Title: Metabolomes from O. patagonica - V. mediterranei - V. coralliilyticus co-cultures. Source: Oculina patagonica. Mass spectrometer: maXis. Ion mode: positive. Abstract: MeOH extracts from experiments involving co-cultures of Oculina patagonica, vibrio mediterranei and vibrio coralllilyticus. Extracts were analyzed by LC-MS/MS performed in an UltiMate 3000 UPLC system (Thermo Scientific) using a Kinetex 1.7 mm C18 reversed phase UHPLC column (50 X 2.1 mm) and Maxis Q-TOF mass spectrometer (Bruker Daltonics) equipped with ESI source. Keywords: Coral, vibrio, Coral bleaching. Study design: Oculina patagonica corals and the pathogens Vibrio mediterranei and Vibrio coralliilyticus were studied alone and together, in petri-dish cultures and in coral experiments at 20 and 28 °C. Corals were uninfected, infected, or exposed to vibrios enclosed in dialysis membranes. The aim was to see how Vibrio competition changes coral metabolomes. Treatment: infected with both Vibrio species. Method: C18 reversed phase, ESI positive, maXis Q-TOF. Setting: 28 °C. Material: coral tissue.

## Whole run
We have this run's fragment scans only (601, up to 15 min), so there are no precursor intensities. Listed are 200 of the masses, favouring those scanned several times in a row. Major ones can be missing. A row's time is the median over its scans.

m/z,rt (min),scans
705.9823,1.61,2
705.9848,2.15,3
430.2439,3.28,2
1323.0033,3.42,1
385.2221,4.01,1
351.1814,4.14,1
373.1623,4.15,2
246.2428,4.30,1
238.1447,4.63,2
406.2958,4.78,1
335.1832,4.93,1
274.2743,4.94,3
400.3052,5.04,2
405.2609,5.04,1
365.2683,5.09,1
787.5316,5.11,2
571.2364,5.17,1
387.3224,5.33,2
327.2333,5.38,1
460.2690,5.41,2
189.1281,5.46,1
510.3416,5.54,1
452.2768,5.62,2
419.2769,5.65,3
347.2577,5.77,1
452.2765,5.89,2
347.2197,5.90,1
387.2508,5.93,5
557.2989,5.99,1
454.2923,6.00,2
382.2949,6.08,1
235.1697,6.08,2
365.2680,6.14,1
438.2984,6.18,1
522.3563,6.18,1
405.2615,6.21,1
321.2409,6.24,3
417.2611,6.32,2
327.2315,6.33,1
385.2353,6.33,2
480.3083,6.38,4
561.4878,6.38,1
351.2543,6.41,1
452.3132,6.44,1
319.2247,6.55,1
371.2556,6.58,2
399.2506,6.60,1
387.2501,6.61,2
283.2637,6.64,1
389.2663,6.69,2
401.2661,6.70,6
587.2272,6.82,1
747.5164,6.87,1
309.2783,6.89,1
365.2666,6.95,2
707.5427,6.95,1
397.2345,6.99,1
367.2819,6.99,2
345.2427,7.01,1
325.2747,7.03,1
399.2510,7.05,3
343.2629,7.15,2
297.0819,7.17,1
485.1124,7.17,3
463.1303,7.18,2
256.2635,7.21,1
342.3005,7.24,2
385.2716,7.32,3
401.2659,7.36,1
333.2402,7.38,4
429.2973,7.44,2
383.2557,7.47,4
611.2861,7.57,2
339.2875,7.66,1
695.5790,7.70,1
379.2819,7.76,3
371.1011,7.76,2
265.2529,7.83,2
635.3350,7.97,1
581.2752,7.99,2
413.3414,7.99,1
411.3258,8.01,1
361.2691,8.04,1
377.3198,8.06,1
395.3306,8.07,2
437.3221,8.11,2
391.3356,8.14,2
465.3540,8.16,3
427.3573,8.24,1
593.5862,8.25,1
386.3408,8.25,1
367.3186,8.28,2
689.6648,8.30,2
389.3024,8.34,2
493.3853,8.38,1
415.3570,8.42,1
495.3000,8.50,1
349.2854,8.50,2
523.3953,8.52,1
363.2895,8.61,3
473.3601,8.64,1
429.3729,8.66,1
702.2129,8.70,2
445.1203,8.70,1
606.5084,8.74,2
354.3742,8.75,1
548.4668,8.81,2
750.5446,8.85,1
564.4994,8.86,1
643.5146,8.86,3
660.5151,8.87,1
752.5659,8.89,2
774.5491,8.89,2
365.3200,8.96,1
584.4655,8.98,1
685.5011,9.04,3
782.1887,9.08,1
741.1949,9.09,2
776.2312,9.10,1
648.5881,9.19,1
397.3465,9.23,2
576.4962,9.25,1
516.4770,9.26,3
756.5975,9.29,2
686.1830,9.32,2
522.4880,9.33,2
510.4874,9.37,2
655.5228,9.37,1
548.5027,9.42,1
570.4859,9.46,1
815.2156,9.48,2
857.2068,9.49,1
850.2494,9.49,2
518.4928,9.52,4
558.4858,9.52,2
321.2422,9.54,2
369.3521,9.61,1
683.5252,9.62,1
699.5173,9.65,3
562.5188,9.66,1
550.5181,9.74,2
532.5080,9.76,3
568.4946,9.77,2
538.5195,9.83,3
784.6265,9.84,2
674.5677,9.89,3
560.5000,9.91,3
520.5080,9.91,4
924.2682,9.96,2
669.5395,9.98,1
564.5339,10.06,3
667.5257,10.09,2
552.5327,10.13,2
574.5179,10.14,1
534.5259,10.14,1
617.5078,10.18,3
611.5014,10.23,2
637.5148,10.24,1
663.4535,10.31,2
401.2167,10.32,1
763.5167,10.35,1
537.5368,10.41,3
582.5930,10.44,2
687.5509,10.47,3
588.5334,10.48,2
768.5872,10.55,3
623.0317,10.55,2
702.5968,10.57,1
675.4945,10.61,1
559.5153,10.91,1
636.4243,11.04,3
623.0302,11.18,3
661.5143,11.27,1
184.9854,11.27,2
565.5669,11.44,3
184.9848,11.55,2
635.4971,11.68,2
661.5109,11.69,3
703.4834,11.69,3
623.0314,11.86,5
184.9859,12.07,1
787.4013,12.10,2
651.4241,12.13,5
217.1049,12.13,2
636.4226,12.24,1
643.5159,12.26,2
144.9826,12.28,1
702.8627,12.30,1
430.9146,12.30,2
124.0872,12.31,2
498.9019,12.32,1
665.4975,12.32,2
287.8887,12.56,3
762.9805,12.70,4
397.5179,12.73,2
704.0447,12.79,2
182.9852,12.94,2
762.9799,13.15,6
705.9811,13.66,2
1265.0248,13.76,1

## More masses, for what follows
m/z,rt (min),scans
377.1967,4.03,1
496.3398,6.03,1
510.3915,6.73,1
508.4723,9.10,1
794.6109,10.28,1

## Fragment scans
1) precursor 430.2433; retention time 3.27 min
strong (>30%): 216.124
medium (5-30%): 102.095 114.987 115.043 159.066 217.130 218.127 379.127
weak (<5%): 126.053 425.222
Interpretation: Likely COC(=O)CCC(=O)OCCN1C(C)(C)CC(OC(=O)CCC(=O)OC)CC1(C)C (C21H35NO8, [M+H]+). This scan alone may not settle the call.
Annotated peaks:
- 159.066 C7H11O4+
- 216.124 C10H18NO4+
Candidates for C21H35NO8 [M+H]+, with the chance of each:
- COC(=O)CCC(=O)OCCN1C(C)(C)CC(OC(=O)CCC(=O)OC)CC1(C)C, p=0.73
- not listed, p=0.27

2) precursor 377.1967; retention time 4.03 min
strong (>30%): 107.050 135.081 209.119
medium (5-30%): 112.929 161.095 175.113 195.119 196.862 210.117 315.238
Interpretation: Likely Bisphenol A bis(2,3-dihydroxypropyl) ether, CC(C)(c1ccc(OCC(O)CO)cc1)c1ccc(OCC(O)CO)cc1 (C21H28O6, [M+H]+). Likely class: Benzene and substituted derivatives.
Annotated peaks:
- 107.050 C7H7O+
- 135.081 C9H11O+
- 161.095 C11H13O+
- 175.113 C12H15O+
- 195.119 C15H15+ (C6H14O6 lost)
- 209.119 C12H17O3+ (C9H12O3 lost)
Candidates for C21H28O6 [M+H]+, with the chance of each:
- Bisphenol A bis(2,3-dihydroxypropyl) ether, CC(C)(c1ccc(OCC(O)CO)cc1)c1ccc(OCC(O)CO)cc1, p=0.83
- CC(C)(c1ccc(OCCOCO)cc1)c1ccc(OCCOCO)cc1, p=0.04
- not listed, p=0.13

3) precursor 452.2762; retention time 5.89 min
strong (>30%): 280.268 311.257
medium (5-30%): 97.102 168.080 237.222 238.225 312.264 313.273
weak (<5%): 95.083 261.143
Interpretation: Fragments are those of a lysophosphatidylethanolamine. Mass fits LPE 16:1, C21H42NO7P, as [M+H]+. The chain is known only by its carbons and double bonds.
Annotated peaks:
- 97.102 C7H13+
- 168.080 C12H10N+
- 237.222 C16H29O+
- 311.257 C19H35O3+ (C2H8NO4P lost)
- 313.273 C19H37O3+ (C2H6NO4P lost)

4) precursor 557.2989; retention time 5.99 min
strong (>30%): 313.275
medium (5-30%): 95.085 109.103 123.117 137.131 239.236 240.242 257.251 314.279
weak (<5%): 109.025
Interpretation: Tentatively the lipid SQMG 16:0 (C25H48O11S, [M+H]+).
Annotated peaks:
- 95.085 C7H11+
- 123.117 C9H15+
- 137.131 C10H17+
- 239.236 C16H31O+
- 313.275 C19H37O3+

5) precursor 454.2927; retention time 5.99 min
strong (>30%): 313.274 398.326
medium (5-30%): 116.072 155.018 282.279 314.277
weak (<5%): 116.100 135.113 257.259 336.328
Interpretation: Lipid: LPE 16:0 (C21H44NO7P, [M+H]+). The spectrum gives chain length, not branching or attachment site.
Annotated peaks:
- 116.072 C5H10NO2+
- 282.279 C18H36NO+ (C3H9O6P lost)
- 313.274 C19H37O3+ (C2H8NO4P lost)

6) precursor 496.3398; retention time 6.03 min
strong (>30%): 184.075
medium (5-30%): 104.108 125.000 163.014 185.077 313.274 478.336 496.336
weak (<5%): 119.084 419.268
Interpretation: Fragments are those of a lysophosphatidylcholine. Mass fits LPC 16:0, C24H50NO7P, as [M+H]+.
Annotated peaks:
- 104.108 C5H14NO+
- 125.000 C2H6O4P+
- 313.274 C19H37O3+ (C5H14NO4P lost)
- 496.336 C24H51NO7P+ (precursor)

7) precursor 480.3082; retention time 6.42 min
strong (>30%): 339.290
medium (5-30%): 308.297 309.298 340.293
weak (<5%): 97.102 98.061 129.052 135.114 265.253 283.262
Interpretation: Fragments are those of a lysophosphatidylethanolamine. Mass fits LPE 18:1, C23H46NO7P, as [M+H]+.
Annotated peaks:
- 308.297 C20H38NO+ (C3H9O6P lost)
- 339.290 C21H39O3+ (C2H8NO4P lost)

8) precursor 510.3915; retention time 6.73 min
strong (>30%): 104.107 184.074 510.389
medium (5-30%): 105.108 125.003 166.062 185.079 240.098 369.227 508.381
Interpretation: Level 3: C26H56NO6P | [M+H]+ | LPC O-18:0 or isomer. The spectrum gives chain length, not branching or attachment site.
Annotated peaks:
- 104.107 C5H14NO+
- 184.074 C5H15NO4P+
- 240.098 C8H19NO5P+
- 510.389 C26H57NO6P+ (precursor)

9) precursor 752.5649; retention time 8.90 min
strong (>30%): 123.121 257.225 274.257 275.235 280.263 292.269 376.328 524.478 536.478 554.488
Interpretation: Tentatively the lipid HexCer 37:4;O3 (C43H77NO9, [M+H]+).
Annotated peaks:
- 257.225 C19H29+
- 280.263 C18H34NO+

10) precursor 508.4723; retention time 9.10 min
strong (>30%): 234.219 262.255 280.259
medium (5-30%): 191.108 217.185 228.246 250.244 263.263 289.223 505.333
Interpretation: Likely the lipid Cer 32:2;O2 (C32H61NO3, [M+H]+). Some main peaks are unassigned, so the spectrum may be mixed.

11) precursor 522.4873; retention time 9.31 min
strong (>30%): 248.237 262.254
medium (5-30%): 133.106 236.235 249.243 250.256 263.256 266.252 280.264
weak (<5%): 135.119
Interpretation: Likely the lipid Cer 33:2;O2 (C33H63NO3, [M+H]+). This scan alone may not settle the call.
Annotated peaks:
- 248.237 C17H30N+
- 262.254 C18H32N+
- 280.264 C18H34NO+

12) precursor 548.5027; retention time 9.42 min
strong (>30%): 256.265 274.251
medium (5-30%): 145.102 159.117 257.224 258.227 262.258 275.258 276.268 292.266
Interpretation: Tentatively the lipid Cer 35:3;O2 (C35H65NO3, [M+H]+).
Annotated peaks:
- 145.102 C11H13+
- 159.117 C12H15+
- 256.265 C16H34NO+
- 274.251 C19H32N+
- 276.268 C19H34N+

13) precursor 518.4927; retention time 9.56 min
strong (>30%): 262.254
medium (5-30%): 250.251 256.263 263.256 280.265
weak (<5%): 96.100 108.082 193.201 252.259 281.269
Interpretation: C34H64NO2+; most likely C34H65NO3 as [M+H-H2O]+. No structure assigned.
Annotated peaks:
- 250.251 C17H32N+
- 256.263 C16H34NO+
- 262.254 C18H32N+
- 280.265 C18H34NO+

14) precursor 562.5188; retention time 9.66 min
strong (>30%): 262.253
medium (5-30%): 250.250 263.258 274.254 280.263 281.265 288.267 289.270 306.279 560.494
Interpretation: Tentatively the lipid Cer 36:3;O2 (C36H67NO3, [M+H]+).
Annotated peaks:
- 262.253 C18H32N+
- 274.254 C19H32N+
- 280.263 C18H34NO+
- 288.267 C20H34N+
- 306.279 C20H36NO+

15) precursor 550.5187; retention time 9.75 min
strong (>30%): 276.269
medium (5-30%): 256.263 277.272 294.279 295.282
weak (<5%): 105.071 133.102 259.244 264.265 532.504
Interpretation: Lipid Cer 35:2;O2 (C35H67NO3, [M+H]+); chains and positions are not fixed.
Annotated peaks:
- 256.263 C16H34NO+
- 276.269 C19H34N+
- 294.279 C19H36NO+

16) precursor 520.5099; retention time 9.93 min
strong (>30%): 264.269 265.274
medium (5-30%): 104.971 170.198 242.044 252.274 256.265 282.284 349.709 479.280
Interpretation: Level 3: Cer 18:1;O2/16:0 | C34H67NO3 | [M+H-H2O]+.
Annotated peaks:
- 256.265 C16H34NO+
- 264.269 C18H34N+

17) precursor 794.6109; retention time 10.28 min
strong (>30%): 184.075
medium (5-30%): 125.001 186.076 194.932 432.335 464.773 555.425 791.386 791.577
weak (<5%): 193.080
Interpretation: Tentatively the lipid PC O-38:5 (C46H84NO7P, [M+H]+). This scan alone may not settle the call.
Annotated peaks:
- 125.001 C2H6O4P+
- 186.076 C8H12NO4+

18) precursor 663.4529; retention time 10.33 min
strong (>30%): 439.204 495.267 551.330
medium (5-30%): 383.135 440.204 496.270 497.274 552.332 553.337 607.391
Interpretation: C42H63O4P, seen as [M+H]+. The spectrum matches Tris(2,4-di-tert-butylphenyl)phosphate, c1cc(C(C)(C)C)cc(C(C)(C)C)c1OP(=O)(Oc1ccc(C(C)(C)C)cc1C(C)(C)C)Oc1ccc(C(C)(C)C)cc1C(C)(C)C (MSI level 2).
Annotated peaks:
- 439.204 C26H32O4P+
- 495.267 C30H40O4P+ (C12H24 lost)
- 551.330 C34H48O4P+ (C8H16 lost)
- 607.391 C38H56O4P+ (C4H8 lost)

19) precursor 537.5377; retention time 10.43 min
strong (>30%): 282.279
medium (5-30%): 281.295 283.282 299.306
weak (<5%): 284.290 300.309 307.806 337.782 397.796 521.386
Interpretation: [M+H]+ of C34H68N2O2; a weak lead is N-[2-(hexadecanoylamino)ethyl]hexadecanamide, CCCCCCCCCCCCCCCC(=O)NCCNC(=O)CCCCCCCCCCCCCCC or something close to it.
Annotated peaks:
- 281.295 C18H37N2+
- 282.279 C18H36NO+
- 299.306 C18H39N2O+

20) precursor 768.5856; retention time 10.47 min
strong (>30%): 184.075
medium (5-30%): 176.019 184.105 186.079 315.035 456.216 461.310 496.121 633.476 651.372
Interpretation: ether phosphatidylcholine; PC O-36:4; C44H82NO7P; [M+H]+.

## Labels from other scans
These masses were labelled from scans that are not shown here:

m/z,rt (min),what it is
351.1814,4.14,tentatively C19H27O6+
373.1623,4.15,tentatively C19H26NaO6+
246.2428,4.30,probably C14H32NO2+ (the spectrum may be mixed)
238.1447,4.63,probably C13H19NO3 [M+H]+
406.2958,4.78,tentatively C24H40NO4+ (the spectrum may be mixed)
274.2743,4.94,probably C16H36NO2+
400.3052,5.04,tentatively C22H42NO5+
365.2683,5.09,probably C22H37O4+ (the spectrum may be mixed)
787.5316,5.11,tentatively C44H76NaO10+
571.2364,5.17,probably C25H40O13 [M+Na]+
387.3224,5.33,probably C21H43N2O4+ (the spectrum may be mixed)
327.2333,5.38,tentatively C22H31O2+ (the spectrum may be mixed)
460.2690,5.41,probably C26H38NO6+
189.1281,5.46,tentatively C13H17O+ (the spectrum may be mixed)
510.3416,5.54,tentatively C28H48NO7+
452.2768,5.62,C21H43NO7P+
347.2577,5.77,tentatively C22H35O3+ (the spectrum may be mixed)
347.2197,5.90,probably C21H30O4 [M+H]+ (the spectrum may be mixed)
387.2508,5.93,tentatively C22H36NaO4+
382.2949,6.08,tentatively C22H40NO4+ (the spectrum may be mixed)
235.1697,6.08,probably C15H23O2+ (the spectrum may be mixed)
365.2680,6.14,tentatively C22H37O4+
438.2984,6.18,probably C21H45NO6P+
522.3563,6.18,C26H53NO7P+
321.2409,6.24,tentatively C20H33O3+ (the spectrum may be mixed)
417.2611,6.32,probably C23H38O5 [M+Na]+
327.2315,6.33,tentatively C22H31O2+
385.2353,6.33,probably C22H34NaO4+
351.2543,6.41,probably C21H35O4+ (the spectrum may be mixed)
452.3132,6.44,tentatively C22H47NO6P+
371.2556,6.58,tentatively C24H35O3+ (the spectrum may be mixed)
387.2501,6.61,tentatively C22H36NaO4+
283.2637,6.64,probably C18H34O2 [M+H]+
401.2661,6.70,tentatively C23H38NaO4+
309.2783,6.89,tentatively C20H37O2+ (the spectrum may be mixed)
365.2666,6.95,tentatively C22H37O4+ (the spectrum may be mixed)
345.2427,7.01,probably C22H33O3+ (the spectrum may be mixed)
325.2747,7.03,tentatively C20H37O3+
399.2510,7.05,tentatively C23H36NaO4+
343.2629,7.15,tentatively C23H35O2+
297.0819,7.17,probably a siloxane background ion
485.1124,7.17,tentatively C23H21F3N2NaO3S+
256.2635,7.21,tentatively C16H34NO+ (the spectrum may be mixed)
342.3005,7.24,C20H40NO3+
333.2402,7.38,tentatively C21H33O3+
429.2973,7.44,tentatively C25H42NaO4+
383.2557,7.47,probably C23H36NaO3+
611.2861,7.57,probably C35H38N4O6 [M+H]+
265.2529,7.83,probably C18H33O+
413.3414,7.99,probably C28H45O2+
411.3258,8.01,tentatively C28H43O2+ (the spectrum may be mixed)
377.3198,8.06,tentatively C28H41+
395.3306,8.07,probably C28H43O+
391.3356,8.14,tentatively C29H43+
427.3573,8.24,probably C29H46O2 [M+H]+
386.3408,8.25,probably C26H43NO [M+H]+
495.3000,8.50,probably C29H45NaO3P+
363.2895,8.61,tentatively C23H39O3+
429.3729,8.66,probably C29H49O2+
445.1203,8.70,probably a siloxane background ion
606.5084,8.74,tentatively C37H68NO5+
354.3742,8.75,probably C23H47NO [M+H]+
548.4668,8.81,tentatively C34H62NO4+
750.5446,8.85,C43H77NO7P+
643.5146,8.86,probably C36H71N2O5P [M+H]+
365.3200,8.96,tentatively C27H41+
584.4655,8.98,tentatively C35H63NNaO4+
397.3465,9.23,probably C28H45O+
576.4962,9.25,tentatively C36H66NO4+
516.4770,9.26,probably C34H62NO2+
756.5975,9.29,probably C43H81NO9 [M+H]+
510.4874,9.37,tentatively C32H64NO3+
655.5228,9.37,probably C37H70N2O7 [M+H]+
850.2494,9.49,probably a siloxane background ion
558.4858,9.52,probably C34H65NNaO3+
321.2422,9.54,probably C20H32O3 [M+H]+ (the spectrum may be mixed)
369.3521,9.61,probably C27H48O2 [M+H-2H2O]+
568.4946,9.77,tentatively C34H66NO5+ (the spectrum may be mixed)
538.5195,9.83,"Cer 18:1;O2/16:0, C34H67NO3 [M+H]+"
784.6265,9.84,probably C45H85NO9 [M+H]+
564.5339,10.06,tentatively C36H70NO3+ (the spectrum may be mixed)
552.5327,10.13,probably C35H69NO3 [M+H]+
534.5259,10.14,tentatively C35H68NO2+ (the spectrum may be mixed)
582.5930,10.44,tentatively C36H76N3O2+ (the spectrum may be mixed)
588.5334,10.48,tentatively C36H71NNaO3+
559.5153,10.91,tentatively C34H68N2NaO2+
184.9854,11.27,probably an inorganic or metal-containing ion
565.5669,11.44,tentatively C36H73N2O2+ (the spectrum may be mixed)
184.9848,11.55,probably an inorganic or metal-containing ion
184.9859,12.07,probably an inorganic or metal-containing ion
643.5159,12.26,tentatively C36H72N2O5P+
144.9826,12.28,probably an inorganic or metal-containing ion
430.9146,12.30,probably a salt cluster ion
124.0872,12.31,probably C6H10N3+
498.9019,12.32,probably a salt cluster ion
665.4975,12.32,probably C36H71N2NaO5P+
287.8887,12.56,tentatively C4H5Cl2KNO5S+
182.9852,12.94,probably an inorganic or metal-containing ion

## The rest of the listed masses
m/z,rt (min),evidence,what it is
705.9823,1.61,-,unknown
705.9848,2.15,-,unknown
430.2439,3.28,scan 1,"likely COC(=O)CCC(=O)OCCN1C(C)(C)CC(OC(=O)CCC(=O)OC)CC1(C)C, C21H35NO8 [M+H]+, usually a lab contaminant"
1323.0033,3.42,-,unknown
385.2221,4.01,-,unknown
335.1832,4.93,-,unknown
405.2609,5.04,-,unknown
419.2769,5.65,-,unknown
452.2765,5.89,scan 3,"LPE 16:1, C21H42NO7P [M+H]+"
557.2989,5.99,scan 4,"tentatively SQMG 16:0, C25H48O11S [M+H]+"
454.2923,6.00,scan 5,"LPE 16:0, C21H44NO7P [M+H]+"
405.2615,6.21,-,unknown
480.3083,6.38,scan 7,"LPE 18:1, C23H46NO7P [M+H]+"
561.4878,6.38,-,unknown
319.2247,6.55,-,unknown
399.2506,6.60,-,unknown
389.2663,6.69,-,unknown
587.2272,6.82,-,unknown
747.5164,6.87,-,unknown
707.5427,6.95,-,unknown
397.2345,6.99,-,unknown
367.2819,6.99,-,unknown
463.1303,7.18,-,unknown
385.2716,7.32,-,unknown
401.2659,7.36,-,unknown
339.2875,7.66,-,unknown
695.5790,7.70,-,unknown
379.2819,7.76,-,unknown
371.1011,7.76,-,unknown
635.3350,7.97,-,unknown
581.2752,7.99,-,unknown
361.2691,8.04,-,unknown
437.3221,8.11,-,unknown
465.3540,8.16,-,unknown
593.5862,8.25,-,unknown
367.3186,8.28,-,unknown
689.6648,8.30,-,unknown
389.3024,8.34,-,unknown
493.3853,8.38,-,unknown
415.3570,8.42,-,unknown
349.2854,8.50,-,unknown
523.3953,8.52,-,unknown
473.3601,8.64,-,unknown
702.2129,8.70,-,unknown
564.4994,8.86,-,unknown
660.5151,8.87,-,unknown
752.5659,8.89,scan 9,"tentatively HexCer 37:4;O3, C43H77NO9 [M+H]+"
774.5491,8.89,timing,probably [M+Na]+ of the molecule that gives 752.5659 (tentatively HexCer 37:4;O3)
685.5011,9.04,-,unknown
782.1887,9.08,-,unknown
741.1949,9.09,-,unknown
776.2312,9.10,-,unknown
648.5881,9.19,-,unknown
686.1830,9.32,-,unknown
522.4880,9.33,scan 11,"likely Cer 33:2;O2, C33H63NO3 [M+H]+"
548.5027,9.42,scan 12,"tentatively Cer 35:3;O2, C35H65NO3 [M+H]+"
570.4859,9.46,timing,probably [M+Na]+ of the molecule that gives 548.5027 (tentatively Cer 35:3;O2)
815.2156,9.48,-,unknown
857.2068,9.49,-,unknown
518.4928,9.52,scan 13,probably C34H65NO3 [M+H-H2O]+
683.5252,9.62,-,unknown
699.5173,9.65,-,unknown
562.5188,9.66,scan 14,"tentatively Cer 36:3;O2, C36H67NO3 [M+H]+"
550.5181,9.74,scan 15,"Cer 35:2;O2, C35H67NO3 [M+H]+"
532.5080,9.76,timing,probably [M+H-H2O]+ of the molecule that gives 550.5181 (Cer 35:2;O2)
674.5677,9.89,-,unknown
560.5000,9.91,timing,probably [M+Na]+ of the molecule that gives 538.5195 (Cer 18:1;O2/16:0)
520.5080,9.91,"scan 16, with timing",probably [M+H-H2O]+ of the molecule that gives 538.5195 (Cer 18:1;O2/16:0)
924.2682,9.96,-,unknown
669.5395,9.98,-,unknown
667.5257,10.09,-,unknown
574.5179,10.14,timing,probably [M+Na]+ of the molecule that gives 552.5327 (C35H69NO3)
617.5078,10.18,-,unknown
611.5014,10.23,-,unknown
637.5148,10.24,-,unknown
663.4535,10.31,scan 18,"putatively Tris(2,4-di-tert-butylphenyl)phosphate, C42H63O4P [M+H]+, usually a lab contaminant"
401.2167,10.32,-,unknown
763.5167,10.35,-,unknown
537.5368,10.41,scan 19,"tentatively N-[2-(hexadecanoylamino)ethyl]hexadecanamide or an isomer, C34H68N2O2 [M+H]+, usually a lab contaminant"
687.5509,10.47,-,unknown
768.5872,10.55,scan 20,"PC O-36:4, C44H82NO7P [M+H]+"
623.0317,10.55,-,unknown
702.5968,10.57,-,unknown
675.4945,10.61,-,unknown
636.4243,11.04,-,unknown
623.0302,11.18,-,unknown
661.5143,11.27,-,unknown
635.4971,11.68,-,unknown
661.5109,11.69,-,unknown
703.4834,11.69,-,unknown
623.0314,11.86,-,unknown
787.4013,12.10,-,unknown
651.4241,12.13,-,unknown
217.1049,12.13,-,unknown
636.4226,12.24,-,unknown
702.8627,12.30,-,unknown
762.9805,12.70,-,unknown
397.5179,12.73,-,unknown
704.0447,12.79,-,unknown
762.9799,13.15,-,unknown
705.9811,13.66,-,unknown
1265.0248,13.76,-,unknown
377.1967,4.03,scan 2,"likely Bisphenol A bis(2,3-dihydroxypropyl) ether, C21H28O6 [M+H]+, usually a lab contaminant"
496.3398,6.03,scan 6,"LPC 16:0, C24H50NO7P [M+H]+"
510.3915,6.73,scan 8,"tentatively LPC O-18:0 or an isomer, C26H56NO6P [M+H]+"
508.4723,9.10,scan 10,"likely Cer 32:2;O2, C32H61NO3 [M+H]+ (the spectrum may be mixed)"
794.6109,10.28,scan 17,"tentatively PC O-38:5, C46H84NO7P [M+H]+"

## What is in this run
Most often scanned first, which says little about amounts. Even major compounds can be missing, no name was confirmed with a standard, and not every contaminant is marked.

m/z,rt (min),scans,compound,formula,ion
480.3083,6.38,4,LPE 18:1,C23H46NO7P,[M+H]+
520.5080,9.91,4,Cer 18:1;O2/16:0,C34H67NO3,probably [M+H-H2O]+
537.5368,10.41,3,"tentatively N-[2-(hexadecanoylamino)ethyl]hexadecanamide or an isomer, usually a lab contaminant",C34H68N2O2,[M+H]+
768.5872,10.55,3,PC O-36:4,C44H82NO7P,[M+H]+
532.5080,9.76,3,Cer 35:2;O2,C35H67NO3,probably [M+H-H2O]+
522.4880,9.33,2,likely Cer 33:2;O2,C33H63NO3,[M+H]+
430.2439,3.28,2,"likely COC(=O)CCC(=O)OCCN1C(C)(C)CC(OC(=O)CCC(=O)OC)CC1(C)C, usually a lab contaminant",C21H35NO8,[M+H]+
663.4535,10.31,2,"putatively Tris(2,4-di-tert-butylphenyl)phosphate, usually a lab contaminant",C42H63O4P,[M+H]+
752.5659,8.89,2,tentatively HexCer 37:4;O3,C43H77NO9,[M+H]+
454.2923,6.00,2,LPE 16:0,C21H44NO7P,[M+H]+
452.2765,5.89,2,LPE 16:1,C21H42NO7P,[M+H]+
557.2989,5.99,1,tentatively SQMG 16:0,C25H48O11S,[M+H]+
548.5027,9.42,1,tentatively Cer 35:3;O2,C35H65NO3,[M+H]+
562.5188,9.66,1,tentatively Cer 36:3;O2,C36H67NO3,[M+H]+
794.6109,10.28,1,tentatively PC O-38:5,C46H84NO7P,[M+H]+
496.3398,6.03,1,LPC 16:0,C24H50NO7P,[M+H]+
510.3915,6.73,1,tentatively LPC O-18:0 or an isomer,C26H56NO6P,[M+H]+
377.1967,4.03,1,"likely Bisphenol A bis(2,3-dihydroxypropyl) ether, usually a lab contaminant",C21H28O6,[M+H]+
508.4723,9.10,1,likely Cer 32:2;O2 (the spectrum may be mixed),C32H61NO3,[M+H]+